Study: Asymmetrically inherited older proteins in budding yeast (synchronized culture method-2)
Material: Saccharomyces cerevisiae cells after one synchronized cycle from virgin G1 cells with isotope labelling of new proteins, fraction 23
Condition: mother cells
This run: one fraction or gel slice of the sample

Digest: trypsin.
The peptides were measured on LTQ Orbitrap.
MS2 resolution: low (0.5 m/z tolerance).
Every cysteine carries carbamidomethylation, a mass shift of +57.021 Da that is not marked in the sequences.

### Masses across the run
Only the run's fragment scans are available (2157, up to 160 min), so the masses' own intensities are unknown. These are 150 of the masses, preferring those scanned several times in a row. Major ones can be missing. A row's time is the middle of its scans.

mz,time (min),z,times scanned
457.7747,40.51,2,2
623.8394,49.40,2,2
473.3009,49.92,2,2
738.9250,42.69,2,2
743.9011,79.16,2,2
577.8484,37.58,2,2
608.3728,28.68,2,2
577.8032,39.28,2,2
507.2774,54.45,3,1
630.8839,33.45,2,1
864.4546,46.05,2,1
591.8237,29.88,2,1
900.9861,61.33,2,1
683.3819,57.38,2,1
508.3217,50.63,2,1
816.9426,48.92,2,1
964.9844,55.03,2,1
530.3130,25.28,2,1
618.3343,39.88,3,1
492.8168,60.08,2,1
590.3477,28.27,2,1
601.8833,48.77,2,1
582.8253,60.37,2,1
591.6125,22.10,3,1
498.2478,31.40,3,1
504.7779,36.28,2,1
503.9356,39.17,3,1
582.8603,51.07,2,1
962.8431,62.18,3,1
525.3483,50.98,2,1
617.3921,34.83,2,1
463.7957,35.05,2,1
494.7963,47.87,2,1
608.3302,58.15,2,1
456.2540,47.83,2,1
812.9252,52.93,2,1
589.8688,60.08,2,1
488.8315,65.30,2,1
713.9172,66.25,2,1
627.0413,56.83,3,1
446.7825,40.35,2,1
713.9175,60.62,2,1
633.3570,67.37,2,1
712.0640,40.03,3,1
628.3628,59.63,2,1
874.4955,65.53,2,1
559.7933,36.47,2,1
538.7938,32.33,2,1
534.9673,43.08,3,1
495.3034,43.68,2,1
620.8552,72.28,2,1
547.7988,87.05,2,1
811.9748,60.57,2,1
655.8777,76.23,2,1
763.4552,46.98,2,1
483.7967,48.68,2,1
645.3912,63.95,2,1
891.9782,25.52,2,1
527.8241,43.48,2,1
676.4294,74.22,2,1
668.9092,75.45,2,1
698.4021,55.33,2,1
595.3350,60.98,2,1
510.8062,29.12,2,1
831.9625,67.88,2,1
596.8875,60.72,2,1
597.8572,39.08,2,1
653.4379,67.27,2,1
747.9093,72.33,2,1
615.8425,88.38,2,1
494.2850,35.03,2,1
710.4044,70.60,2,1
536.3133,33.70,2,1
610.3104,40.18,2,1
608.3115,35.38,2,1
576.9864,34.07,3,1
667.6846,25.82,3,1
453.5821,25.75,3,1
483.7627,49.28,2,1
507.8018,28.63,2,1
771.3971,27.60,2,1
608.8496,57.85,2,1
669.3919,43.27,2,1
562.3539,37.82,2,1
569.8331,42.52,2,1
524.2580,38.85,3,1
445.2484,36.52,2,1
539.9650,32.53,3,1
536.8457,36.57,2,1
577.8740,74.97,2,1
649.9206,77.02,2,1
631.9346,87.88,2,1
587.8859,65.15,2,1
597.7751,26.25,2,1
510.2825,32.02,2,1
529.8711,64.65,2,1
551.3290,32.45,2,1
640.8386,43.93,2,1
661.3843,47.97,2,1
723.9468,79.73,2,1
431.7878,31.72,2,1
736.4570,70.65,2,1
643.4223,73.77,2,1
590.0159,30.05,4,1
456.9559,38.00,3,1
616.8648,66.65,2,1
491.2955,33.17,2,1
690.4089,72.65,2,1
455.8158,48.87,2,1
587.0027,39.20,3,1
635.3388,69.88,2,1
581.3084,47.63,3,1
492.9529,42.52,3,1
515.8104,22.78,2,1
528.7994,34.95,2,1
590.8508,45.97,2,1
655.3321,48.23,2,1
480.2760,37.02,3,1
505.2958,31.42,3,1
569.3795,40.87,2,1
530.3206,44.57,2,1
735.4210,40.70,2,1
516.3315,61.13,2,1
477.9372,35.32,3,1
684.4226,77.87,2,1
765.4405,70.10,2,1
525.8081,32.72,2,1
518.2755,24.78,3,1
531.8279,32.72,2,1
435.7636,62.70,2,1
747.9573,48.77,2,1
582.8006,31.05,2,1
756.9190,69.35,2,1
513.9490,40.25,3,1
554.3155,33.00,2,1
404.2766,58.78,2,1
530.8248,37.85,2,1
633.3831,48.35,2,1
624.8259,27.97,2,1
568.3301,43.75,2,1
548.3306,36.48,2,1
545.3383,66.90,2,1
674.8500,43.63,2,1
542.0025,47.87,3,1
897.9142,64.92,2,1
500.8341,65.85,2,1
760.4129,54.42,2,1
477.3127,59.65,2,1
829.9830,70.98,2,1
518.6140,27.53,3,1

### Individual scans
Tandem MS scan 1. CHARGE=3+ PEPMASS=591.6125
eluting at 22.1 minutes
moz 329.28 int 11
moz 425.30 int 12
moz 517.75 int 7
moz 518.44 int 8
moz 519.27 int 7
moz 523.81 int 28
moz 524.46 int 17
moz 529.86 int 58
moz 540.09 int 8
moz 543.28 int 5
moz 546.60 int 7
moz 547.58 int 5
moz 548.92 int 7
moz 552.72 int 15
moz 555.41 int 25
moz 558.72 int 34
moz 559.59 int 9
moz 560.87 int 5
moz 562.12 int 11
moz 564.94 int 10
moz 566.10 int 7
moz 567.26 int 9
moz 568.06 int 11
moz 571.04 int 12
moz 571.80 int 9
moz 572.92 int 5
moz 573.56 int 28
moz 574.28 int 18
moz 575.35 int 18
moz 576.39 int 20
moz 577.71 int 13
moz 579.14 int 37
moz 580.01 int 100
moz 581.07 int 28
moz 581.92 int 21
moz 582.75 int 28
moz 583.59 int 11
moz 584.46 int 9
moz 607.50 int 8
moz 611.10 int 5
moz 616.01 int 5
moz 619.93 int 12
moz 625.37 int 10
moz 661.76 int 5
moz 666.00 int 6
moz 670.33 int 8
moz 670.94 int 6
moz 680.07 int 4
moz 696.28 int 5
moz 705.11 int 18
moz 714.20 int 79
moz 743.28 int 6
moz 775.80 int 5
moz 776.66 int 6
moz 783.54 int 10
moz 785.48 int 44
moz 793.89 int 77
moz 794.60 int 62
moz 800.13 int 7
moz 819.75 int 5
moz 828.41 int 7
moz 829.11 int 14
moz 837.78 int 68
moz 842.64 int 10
Suggested sequence: VSCSTCHGTGTTVHIR (99%)
Ions assigned: 425.30 y3, 783.54 y7, 540.09 y10^2, 619.93 y11^2, 670.33 y12^2, 714.20 y13^2, 793.89 y14^2, 529.86 y14^3, 837.78 y15^2, 558.72 y15^3, 743.28 b14^2, 524.46 y4 or b10^2, 625.37 y5 or b12^2

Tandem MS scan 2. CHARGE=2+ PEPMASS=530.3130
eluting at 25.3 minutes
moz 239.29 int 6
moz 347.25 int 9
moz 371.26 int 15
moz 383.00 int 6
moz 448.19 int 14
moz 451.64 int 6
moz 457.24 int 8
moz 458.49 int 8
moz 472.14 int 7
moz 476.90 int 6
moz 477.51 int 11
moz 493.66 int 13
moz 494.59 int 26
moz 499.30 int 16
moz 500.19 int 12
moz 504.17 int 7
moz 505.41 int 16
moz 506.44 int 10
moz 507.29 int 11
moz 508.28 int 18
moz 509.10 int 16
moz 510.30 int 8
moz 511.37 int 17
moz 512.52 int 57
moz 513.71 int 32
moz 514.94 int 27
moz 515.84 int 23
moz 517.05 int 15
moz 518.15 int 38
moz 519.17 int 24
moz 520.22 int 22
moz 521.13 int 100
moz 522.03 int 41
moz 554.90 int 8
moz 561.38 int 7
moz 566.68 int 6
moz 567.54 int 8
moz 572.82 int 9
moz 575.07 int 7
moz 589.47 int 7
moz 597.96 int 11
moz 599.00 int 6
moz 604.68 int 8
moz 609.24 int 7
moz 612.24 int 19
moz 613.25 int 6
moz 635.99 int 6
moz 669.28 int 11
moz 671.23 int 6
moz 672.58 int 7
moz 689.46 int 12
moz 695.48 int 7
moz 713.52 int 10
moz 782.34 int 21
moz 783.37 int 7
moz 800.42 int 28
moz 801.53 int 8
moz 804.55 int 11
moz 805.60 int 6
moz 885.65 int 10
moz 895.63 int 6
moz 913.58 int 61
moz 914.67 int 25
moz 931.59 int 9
Suggested sequence: VRDQITSLK (99%)
Ions assigned: 347.25 y3, 448.19 y4, 561.38 y5, 689.46 y6, 804.55 y7, 371.26 b3, 499.30 b4, 612.24 b5, 713.52 b6, 800.42 b7, 913.58 b8, 457.24 b8^2, 239.29 b2-NH3, 695.48 b6-H2O, 782.34 b7-H2O, 895.63 b8-H2O, 521.13 prec-H2O^2, 613.25 b5 isotope, 801.53 b7 isotope, 805.60 y7 isotope, 914.67 b8 isotope

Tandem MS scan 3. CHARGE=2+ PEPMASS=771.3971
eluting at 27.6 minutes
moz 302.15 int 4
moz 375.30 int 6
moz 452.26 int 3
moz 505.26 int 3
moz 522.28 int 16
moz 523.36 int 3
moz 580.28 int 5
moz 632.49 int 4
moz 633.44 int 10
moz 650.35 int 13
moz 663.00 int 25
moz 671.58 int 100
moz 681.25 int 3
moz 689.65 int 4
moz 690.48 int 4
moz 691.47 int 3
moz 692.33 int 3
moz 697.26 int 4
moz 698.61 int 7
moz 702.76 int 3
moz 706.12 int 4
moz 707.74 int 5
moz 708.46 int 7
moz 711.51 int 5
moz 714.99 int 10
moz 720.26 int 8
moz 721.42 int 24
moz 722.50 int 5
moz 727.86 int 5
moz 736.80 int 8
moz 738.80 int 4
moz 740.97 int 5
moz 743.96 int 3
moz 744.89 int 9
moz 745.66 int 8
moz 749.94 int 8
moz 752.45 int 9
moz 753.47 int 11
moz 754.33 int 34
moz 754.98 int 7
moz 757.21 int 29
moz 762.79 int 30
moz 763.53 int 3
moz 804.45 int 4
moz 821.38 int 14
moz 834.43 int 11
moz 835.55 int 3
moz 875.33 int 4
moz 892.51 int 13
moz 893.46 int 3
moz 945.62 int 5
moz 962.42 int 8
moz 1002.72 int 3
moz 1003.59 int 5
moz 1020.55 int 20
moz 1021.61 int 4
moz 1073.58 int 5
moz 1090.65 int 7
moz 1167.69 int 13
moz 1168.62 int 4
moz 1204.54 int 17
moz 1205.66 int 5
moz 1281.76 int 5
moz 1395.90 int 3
Suggested sequence: LSHNQQLAQFNNK (99%)
Ions assigned: 375.30 y3, 522.28 y4, 650.35 y5, 721.42 y6, 834.43 y7, 1090.65 y9, 1204.54 y10, 671.58 y11^2, 714.99 y12^2, 452.26 b4, 580.28 b5, 708.46 b6, 821.38 b7, 892.51 b8, 1020.55 b9, 1167.69 b10, 1281.76 b11, 505.26 y4-NH3, 1073.58 y9-NH3, 690.48 b6-H2O, 804.45 b7-NH3, 1003.59 b9-NH3, 762.79 prec-H2O^2, 523.36 y4 isotope, 722.50 y6 isotope, 835.55 y7 isotope, 893.46 b8 isotope, 1021.61 b9 isotope, 1168.62 b10 isotope, 1205.66 y10 isotope

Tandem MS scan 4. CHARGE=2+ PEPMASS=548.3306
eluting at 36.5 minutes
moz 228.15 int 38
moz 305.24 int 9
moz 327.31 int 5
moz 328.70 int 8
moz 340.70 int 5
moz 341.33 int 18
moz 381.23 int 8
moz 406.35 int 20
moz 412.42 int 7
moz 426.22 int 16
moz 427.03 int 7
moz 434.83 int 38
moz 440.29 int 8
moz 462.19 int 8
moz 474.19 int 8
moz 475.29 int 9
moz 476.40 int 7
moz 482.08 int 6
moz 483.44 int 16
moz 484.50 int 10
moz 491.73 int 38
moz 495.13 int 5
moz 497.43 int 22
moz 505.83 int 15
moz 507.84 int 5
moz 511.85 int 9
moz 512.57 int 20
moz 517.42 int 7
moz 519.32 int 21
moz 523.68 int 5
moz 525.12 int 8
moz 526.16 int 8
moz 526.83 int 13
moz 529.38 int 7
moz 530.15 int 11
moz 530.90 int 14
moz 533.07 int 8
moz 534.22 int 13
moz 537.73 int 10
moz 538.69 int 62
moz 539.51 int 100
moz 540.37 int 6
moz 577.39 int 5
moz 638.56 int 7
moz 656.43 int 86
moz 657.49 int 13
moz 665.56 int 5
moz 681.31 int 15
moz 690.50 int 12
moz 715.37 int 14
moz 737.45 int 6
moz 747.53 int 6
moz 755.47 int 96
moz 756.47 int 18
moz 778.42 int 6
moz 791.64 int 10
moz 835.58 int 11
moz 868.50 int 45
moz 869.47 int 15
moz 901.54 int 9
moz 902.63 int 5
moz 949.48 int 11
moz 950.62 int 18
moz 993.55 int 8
Suggested sequence: LNIVHITGTK (99%)
Ions assigned: 305.24 y3, 406.35 y4, 519.32 y5, 656.43 y6, 328.70 y6^2, 755.47 y7, 868.50 y8, 434.83 y8^2, 491.73 y9^2, 228.15 b2, 341.33 b3, 440.29 b4, 577.39 b5, 690.50 b6, 791.64 b7, 949.48 b9, 475.29 b9^2, 737.45 y7-H2O, 412.42 a4, 539.51 prec-H2O^2, 657.49 y6 isotope, 756.47 y7 isotope, 869.47 y8 isotope

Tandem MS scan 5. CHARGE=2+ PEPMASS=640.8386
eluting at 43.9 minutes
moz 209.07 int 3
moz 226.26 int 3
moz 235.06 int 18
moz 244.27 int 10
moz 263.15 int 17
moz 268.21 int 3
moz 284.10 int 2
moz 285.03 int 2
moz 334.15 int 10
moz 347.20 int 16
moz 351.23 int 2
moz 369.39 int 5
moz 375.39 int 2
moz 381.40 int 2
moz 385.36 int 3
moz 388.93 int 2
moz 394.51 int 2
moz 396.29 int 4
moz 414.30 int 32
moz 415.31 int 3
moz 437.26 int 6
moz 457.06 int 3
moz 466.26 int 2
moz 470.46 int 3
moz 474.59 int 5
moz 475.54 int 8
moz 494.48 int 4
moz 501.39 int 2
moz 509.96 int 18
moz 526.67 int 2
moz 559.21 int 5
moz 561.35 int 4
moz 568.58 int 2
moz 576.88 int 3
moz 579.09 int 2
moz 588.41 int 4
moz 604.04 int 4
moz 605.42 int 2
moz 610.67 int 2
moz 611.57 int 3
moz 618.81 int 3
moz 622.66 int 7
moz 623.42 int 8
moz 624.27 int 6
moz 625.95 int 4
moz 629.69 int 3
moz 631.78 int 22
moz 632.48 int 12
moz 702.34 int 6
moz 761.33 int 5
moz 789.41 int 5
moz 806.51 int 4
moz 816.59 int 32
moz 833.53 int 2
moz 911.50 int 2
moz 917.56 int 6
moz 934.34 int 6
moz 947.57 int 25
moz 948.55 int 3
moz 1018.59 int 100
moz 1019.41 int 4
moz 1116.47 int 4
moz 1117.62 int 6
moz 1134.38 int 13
Suggested sequence: YVAMNNIQSIK (99%)
Ions assigned: 347.20 y3, 475.54 y4, 588.41 y5, 702.34 y6, 816.59 y7, 947.57 y8, 1018.59 y9, 509.96 y9^2, 263.15 b2, 334.15 b3, 806.51 b7, 934.34 b8, 1134.38 b10, 561.35 b5-H2O, 789.41 b7-NH3, 917.56 b8-NH3, 1116.47 b10-H2O, 235.06 a2, 437.26 a4, 631.78 prec-H2O^2, 948.55 y8 isotope, 1019.41 y9 isotope

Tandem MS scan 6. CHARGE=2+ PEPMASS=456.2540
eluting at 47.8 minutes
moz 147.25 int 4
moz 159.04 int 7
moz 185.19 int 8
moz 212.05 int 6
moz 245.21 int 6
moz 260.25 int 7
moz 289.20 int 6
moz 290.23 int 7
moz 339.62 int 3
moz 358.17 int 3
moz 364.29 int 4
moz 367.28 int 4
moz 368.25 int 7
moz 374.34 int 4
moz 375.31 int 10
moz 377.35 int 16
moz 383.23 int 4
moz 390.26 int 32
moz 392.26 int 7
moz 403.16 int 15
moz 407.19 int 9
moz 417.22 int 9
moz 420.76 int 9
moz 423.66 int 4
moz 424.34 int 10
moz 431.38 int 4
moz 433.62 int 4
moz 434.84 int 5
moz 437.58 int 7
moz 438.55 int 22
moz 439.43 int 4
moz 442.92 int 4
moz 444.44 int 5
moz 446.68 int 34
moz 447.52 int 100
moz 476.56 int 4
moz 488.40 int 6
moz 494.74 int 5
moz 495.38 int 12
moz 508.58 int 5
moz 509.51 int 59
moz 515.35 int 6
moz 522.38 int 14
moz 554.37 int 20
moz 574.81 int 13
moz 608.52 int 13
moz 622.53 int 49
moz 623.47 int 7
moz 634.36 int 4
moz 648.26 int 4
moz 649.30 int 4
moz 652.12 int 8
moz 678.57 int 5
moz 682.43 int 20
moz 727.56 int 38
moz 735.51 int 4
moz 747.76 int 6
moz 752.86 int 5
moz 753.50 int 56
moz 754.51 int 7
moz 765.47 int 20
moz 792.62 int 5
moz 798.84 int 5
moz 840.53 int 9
Suggested sequence: ASAQFFLK (99%)
Ions assigned: 147.25 y1, 260.25 y2, 407.19 y3, 554.37 y4, 682.43 y5, 753.50 y6, 377.35 y6^2, 840.53 y7, 420.76 y7^2, 159.04 b2, 358.17 b4, 765.47 b7, 390.26 y3-NH3, 212.05 b3-H2O, 634.36 b6-H2O, 447.52 prec-H2O^2, 754.51 y6 isotope

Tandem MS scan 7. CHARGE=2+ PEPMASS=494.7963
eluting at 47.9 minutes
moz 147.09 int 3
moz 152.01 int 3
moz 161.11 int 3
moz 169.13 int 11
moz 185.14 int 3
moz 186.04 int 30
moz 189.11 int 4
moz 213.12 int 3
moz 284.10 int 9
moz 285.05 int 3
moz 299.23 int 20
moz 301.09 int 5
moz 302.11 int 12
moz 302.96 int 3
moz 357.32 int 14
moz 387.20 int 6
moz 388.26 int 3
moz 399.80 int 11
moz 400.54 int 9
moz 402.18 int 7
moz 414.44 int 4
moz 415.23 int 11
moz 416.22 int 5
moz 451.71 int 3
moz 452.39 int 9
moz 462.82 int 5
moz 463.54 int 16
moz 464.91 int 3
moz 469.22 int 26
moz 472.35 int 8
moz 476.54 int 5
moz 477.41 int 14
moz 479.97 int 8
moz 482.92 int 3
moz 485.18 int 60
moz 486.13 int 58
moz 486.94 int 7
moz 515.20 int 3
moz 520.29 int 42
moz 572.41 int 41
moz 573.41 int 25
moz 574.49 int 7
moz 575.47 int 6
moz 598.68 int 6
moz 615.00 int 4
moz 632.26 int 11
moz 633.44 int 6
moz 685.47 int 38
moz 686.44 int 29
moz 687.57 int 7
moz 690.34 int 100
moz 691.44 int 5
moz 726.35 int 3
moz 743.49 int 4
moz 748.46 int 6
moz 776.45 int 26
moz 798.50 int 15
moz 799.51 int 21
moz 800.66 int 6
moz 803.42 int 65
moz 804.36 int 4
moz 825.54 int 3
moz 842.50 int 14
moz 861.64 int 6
Suggested sequence: GQIGIYPIK (99%)
Ions assigned: 147.09 y1, 357.32 y3, 520.29 y4, 690.34 y6, 803.42 y7, 402.18 y7^2, 186.04 b2, 299.23 b3, 469.22 b5, 632.26 b6, 842.50 b8, 169.13 b2-NH3, 691.44 y6 isotope, 804.36 y7 isotope

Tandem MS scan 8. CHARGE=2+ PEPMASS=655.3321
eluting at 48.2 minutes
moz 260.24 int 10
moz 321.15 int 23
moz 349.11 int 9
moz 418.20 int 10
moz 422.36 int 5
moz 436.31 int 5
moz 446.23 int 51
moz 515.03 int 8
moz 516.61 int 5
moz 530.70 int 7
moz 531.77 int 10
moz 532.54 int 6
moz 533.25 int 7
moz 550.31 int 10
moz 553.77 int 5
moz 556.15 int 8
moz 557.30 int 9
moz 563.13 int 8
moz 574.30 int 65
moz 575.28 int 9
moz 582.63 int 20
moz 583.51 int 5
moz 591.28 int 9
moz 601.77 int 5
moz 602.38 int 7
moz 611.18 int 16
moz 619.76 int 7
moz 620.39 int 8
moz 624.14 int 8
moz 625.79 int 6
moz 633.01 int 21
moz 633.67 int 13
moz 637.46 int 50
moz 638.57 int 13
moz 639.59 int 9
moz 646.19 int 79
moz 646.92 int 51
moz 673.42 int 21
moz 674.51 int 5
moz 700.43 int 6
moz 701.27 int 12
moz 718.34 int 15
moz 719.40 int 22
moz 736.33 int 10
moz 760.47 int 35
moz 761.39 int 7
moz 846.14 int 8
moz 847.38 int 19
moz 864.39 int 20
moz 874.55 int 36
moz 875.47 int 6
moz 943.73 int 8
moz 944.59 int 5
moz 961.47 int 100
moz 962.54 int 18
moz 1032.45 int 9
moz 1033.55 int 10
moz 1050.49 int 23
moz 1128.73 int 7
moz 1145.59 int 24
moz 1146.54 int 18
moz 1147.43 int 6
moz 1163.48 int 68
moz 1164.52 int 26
Suggested sequence: AGGYSNSVQWIK (99%)
Ions assigned: 260.24 y2, 446.23 y3, 574.30 y4, 673.42 y5, 760.47 y6, 874.55 y7, 961.47 y8, 591.28 y10^2, 619.76 y11^2, 349.11 b4, 436.31 b5, 550.31 b6, 637.46 b7, 736.33 b8, 864.39 b9, 1050.49 b10, 1163.48 b11, 557.30 y4-NH3, 553.77 y9-H2O^2, 418.20 b5-H2O, 533.25 b6-NH3, 718.34 b8-H2O, 719.40 b8-NH3, 847.38 b9-NH3, 1032.45 b10-H2O, 1145.59 b11-H2O, 321.15 a4, 646.19 prec-H2O^2, 575.28 y4 isotope, 638.57 b7 isotope, 674.51 y5 isotope, 761.39 y6 isotope, 875.47 y7 isotope, 962.54 y8 isotope, 1164.52 b11 isotope

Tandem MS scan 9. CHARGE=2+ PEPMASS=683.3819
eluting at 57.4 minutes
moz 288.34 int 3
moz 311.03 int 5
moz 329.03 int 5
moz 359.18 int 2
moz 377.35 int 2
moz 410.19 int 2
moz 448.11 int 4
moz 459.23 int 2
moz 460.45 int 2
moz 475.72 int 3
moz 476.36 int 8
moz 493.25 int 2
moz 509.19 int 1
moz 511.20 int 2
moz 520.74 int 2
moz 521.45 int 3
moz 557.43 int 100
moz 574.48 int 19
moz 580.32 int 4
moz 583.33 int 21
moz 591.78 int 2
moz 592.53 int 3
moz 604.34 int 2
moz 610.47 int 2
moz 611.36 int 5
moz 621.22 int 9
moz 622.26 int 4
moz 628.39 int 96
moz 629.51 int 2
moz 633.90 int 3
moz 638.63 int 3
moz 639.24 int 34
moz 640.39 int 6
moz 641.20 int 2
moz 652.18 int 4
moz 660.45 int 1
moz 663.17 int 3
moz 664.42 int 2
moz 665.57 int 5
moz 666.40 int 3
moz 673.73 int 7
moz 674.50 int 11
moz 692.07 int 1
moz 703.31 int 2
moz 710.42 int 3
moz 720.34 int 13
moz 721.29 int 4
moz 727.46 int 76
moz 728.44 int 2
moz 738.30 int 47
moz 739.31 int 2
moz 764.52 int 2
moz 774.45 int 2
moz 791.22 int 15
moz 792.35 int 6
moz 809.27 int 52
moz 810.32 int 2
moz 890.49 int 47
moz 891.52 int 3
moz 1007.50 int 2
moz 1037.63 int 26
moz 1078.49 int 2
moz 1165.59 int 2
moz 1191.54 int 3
Suggested sequence: VTQFYVAPTALR (99%)
Ions assigned: 288.34 y2, 460.45 y4, 557.43 y5, 628.39 y6, 727.46 y7, 890.49 y8, 1037.63 y9, 583.33 y10^2, 633.90 y11^2, 329.03 b3, 476.36 b4, 639.24 b5, 738.30 b6, 809.27 b7, 1078.49 b10, 1191.54 b11, 610.47 y6-H2O, 574.48 y10-H2O^2, 311.03 b3-H2O, 621.22 b5-H2O, 720.34 b6-H2O, 791.22 b7-H2O, 448.11 a4, 674.50 prec-H2O^2, 629.51 y6 isotope, 640.39 b5 isotope, 728.44 y7 isotope, 739.31 b6 isotope, 810.32 b7 isotope, 891.52 y8 isotope

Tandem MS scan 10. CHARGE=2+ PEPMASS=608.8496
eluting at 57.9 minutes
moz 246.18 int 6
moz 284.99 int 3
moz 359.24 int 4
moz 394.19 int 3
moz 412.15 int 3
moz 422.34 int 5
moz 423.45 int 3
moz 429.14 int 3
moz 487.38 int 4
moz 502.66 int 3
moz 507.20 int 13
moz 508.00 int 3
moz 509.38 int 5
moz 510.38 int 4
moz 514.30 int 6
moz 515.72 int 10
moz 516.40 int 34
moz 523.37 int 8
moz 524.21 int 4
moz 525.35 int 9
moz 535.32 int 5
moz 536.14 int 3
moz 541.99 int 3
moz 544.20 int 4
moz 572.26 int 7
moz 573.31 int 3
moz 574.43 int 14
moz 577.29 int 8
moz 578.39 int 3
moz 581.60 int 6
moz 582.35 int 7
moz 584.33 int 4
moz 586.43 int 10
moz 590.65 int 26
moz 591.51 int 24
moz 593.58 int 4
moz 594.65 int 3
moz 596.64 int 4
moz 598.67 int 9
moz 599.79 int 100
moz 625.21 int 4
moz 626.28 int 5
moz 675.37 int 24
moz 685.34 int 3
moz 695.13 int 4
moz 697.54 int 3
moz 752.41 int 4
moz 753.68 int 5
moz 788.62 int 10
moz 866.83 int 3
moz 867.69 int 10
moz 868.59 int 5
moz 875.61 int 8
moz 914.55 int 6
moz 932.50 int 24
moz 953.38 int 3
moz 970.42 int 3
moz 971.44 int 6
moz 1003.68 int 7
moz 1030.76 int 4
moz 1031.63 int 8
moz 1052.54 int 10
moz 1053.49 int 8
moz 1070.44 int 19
Suggested sequence: GNLGSLTSQLVK (99%)
Ions assigned: 246.18 y2, 359.24 y3, 487.38 y4, 574.43 y5, 675.37 y6, 788.62 y7, 875.61 y8, 932.50 y9, 523.37 y10^2, 429.14 b5, 971.44 b10, 1070.44 b11, 914.55 y9-H2O, 412.15 b5-NH3, 525.35 b6-NH3, 626.28 b7-NH3, 1052.54 b11-H2O, 599.79 prec-H2O^2

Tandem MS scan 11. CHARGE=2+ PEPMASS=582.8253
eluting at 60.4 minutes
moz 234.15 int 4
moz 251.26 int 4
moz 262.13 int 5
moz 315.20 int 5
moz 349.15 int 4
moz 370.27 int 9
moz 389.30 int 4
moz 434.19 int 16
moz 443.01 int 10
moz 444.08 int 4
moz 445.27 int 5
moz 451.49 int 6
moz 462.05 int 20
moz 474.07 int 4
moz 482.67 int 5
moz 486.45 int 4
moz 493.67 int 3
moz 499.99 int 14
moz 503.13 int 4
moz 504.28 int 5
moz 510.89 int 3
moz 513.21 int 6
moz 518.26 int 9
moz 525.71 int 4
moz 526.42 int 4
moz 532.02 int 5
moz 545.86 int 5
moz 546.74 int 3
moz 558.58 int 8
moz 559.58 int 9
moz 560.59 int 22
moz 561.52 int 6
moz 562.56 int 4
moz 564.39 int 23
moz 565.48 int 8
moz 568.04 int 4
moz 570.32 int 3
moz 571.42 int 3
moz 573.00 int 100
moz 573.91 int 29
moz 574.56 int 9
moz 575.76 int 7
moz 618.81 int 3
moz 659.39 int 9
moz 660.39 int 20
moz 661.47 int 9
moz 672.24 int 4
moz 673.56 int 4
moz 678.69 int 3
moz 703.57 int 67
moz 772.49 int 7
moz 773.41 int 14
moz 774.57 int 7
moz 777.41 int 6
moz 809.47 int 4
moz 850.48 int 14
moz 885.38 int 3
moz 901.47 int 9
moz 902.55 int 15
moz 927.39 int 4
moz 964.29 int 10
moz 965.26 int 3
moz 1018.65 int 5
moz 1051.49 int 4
Suggested sequence: LSNFPAFIQK (98%)
Ions assigned: 703.57 y6, 850.48 y7, 964.29 y8, 1051.49 y9, 315.20 b3, 462.05 b4, 777.41 b7, 1018.65 b9, 370.27 y3-H2O, 518.26 y4-NH3, 445.27 b4-NH3, 434.19 a4, 965.26 y8 isotope

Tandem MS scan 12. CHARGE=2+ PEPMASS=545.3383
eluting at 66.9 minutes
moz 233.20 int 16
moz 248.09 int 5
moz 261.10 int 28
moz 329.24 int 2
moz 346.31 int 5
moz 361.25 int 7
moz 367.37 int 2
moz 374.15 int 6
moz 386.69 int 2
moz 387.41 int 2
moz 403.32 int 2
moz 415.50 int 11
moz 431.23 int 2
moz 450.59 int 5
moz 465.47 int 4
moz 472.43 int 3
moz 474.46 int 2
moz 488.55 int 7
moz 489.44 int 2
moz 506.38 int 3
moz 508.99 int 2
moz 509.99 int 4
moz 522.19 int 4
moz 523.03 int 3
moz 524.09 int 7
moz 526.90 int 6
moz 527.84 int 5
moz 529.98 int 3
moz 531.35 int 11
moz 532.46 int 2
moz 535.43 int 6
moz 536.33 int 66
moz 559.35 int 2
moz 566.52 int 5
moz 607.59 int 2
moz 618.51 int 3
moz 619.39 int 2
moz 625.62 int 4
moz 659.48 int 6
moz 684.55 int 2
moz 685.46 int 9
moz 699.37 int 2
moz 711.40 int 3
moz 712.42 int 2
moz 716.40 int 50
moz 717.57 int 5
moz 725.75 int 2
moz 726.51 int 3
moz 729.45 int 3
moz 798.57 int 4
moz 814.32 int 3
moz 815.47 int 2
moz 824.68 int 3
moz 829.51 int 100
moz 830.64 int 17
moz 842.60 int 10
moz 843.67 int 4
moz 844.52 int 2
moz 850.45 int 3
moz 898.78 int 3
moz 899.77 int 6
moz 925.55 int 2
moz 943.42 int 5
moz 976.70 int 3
Suggested sequence: LFLGQGLITK (99%)
Ions assigned: 248.09 y2, 361.25 y3, 474.46 y4, 531.35 y5, 659.48 y6, 716.40 y7, 829.51 y8, 415.50 y8^2, 976.70 y9, 261.10 b2, 374.15 b3, 559.35 b5, 729.45 b7, 842.60 b8, 943.42 b9, 711.40 b7-H2O, 925.55 b9-H2O, 233.20 a2, 346.31 a3, 403.32 a4, 536.33 prec-H2O^2, 532.46 y5 isotope, 717.57 y7 isotope, 830.64 y8 isotope, 843.67 b8 isotope

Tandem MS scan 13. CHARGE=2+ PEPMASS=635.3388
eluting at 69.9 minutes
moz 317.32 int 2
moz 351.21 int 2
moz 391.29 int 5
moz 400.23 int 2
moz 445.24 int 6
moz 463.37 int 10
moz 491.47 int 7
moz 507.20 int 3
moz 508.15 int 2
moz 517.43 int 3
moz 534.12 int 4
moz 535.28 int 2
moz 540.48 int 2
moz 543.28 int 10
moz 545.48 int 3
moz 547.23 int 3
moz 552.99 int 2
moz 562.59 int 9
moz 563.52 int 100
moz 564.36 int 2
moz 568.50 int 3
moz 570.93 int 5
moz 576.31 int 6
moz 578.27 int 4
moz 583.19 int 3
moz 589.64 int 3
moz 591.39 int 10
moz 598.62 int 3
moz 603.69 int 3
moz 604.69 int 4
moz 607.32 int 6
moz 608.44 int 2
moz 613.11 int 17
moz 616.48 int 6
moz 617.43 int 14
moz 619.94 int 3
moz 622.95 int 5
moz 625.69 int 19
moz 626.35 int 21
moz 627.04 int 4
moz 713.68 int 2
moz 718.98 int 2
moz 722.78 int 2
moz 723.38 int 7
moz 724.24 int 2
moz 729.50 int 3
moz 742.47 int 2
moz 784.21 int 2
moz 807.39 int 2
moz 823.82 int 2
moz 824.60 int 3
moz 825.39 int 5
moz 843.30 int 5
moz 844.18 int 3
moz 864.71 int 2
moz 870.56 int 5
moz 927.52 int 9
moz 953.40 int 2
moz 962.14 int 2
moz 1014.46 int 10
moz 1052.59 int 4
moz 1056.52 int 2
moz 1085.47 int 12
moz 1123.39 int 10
Suggested sequence: ALASGFFMQVAK (99%)
Ions assigned: 317.32 y3, 445.24 y4, 576.31 y5, 723.38 y6, 927.52 y8, 1014.46 y9, 1085.47 y10, 543.28 y10^2, 400.23 b5, 547.23 b6, 825.39 b8, 953.40 b9, 1052.59 b10, 807.39 b8-H2O, 626.35 prec-H2O^2, 724.24 y6 isotope

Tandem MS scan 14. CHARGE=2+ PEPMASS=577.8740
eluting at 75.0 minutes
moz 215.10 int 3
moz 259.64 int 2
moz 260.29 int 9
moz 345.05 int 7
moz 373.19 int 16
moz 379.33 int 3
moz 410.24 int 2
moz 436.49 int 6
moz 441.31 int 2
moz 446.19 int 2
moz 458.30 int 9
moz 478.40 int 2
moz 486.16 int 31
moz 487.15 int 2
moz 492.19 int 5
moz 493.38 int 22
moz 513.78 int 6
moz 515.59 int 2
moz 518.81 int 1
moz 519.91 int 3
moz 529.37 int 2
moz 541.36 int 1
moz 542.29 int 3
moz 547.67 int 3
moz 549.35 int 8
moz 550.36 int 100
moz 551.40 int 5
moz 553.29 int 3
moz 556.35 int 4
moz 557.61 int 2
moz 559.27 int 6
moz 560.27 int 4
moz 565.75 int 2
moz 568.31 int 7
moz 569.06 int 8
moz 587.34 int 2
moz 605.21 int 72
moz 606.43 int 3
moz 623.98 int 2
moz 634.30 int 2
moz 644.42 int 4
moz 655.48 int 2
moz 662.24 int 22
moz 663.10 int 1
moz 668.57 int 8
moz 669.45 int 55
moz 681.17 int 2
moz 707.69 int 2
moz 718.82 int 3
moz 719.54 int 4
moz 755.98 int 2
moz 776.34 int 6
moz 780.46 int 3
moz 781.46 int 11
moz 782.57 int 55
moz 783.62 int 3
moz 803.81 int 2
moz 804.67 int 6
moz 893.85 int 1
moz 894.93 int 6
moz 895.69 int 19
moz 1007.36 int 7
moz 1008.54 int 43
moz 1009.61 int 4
Suggested sequence: ENRIIRLLK (90%)
Ions assigned: 260.29 y2, 373.19 y3, 529.37 y4, 782.57 b6, 895.69 b7, 1008.54 b8, 569.06 prec-H2O^2, 783.62 b6 isotope, 1009.61 b8 isotope

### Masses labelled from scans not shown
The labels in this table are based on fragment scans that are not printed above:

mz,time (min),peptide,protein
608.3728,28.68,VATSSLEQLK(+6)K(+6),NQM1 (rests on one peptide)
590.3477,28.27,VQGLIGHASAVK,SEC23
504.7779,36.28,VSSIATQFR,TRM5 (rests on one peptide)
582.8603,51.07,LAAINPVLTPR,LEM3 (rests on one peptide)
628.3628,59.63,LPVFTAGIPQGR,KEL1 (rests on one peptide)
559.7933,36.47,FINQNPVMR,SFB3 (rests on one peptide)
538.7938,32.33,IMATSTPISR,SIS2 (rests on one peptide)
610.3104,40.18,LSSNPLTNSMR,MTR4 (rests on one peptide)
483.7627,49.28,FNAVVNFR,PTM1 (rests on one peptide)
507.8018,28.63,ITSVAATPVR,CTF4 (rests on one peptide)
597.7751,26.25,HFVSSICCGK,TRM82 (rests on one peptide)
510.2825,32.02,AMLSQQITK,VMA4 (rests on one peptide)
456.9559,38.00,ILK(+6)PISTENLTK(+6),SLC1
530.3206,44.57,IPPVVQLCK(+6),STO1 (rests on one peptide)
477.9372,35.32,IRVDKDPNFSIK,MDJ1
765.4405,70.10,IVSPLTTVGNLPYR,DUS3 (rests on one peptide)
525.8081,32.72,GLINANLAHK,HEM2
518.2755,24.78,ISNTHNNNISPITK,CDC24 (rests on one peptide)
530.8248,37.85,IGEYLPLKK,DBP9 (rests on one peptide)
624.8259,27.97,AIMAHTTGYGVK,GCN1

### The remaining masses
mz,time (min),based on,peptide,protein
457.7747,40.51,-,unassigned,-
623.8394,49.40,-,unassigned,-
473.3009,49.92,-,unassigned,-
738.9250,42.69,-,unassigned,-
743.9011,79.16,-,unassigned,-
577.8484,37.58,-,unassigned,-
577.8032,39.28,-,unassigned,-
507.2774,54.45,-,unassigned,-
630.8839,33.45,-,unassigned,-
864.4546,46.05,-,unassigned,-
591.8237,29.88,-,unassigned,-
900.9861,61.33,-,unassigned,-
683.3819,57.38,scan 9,VTQFYVAPTALR,ACS1
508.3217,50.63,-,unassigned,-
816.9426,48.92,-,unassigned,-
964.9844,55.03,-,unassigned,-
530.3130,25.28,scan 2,VRDQITSLK,SSC1
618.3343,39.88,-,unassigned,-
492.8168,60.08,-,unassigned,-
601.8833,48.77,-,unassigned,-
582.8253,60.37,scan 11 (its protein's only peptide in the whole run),LSNFPAFIQK,CMS1 (rests on one peptide)
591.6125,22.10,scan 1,VSCSTCHGTGTTVHIR,MDJ1
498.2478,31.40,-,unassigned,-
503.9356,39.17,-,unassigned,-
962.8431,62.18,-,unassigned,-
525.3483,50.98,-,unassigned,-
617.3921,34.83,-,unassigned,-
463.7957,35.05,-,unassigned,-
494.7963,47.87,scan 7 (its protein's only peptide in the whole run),GQIGIYPIK,SEC61 (rests on one peptide)
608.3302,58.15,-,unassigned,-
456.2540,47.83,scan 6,ASAQFFLK,CHA1
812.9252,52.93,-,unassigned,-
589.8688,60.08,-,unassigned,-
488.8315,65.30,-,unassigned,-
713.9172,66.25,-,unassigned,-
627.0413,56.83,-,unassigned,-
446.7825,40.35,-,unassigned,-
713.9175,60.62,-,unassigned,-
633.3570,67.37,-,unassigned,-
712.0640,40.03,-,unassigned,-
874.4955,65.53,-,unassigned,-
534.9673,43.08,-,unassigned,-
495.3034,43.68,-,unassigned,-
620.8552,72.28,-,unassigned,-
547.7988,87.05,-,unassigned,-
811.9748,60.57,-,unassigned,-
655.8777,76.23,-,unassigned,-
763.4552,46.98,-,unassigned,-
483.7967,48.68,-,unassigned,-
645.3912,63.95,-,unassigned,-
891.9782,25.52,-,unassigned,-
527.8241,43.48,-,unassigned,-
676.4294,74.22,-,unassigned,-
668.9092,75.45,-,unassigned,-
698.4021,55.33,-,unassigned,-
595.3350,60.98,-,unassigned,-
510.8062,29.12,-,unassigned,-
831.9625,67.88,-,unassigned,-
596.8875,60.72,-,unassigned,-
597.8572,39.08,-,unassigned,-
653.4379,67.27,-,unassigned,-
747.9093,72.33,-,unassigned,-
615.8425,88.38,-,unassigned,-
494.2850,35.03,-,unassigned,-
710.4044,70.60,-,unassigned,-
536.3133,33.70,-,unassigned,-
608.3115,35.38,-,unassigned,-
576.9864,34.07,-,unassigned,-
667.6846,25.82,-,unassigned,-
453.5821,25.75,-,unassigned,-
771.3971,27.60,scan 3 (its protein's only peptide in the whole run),LSHNQQLAQFNNK,PAM17 (rests on one peptide)
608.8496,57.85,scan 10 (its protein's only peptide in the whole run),GNLGSLTSQLVK,SEY1 (rests on one peptide)
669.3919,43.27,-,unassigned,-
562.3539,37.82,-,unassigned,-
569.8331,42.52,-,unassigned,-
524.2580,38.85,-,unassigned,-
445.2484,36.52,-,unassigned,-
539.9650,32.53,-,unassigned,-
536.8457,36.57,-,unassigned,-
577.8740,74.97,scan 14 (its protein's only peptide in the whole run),ENRIIRLLK,TRS130 (rests on one peptide)
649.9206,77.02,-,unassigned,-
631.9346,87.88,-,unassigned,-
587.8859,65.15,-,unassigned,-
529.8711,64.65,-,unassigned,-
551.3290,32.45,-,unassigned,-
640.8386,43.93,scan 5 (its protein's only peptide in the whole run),YVAMNNIQSIK,HTS1 (rests on one peptide)
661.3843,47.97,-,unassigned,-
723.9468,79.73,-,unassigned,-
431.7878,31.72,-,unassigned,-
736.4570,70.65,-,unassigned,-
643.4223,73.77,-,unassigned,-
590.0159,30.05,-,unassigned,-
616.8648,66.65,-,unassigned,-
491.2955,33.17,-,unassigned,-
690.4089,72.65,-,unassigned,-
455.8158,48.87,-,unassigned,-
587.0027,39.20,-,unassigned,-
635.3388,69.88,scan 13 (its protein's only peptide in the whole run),ALASGFFMQVAK,PRP43 (rests on one peptide)
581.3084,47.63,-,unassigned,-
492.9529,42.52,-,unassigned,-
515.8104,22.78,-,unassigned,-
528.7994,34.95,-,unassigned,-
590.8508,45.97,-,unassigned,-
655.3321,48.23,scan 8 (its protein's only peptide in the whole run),AGGYSNSVQWIK,YOL098C (rests on one peptide)
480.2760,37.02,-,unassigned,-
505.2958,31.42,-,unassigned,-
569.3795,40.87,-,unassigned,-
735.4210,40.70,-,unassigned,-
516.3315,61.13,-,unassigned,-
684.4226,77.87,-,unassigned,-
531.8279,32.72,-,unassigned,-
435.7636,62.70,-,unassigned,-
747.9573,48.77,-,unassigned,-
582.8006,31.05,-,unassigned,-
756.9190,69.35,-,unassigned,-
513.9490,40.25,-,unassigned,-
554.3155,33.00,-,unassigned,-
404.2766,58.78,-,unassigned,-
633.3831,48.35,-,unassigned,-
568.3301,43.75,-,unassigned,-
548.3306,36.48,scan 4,LNIVHITGTK,MET7
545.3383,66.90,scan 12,LFLGQGLITK,RTN1
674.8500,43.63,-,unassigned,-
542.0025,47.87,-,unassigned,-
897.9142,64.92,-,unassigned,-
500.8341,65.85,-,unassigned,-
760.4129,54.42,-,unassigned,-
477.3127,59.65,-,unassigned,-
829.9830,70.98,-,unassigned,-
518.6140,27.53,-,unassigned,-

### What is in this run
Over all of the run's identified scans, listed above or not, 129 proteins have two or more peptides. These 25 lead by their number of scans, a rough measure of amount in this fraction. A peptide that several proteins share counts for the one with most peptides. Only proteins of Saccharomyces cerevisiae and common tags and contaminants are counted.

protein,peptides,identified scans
"Elongation factor 1-alpha (TEF1, P02994)",2,60
"Fructose-bisphosphate aldolase (FBA1, P14540)",3,51
"Glyceraldehyde-3-phosphate dehydrogenase 1 (TDH1, P00360)",3,44
"Large ribosomal subunit protein uL2B (RPL2B, P0CX46)",3,27
"Peptidyl-prolyl cis-trans isomerase (CPR1, P14832)",2,24
"Large ribosomal subunit protein eL19A (RPL19A, P0CX82)",2,20
"Large ribosomal subunit protein uL4A (RPL4A, P10664)",3,19
"Fatty acid synthase subunit alpha (FAS2, P19097)",7,18
"Pyruvate kinase 1 (CDC19, P00549)",3,18
"Magnesium-activated aldehyde dehydrogenase, cytosolic (ALD6, P54115)",3,18
"Small ribosomal subunit protein eS17B (RPS17B, P14127) (or a close relative)",3,15
"Alcohol dehydrogenase 1 (ADH1, P00330)",2,10
"Multifunctional protein URA2 (URA2, P07259)",6,7
"Small ribosomal subunit protein uS17A (RPS11A, P0CX47)",4,6
"Small ribosomal subunit protein uS15 (RPS13, P05756)",3,6
"Large ribosomal subunit protein uL30A (RPL7A, P05737) (or a close relative)",3,6
"Small ribosomal subunit protein uS13A (RPS18A, P0CX55)",3,6
"Import motor subunit, mitochondrial (SSC1, P0CS90)",3,6
"Enolase 2 (ENO2, P00925)",2,6
"Large ribosomal subunit protein uL11A (RPL12A, P0CX53)",2,6
"Nucleoporin NSP1 (NSP1, P14907)",5,5
"Fatty acid synthase subunit beta (FAS1, P07149)",5,5
"Acetyl-CoA carboxylase (ACC1, Q00955)",4,5
"Putative proline--tRNA ligase YHR020W (YHR020W, P38708)",4,5
"Nucleolar protein 56 (NOP56, Q12460)",3,5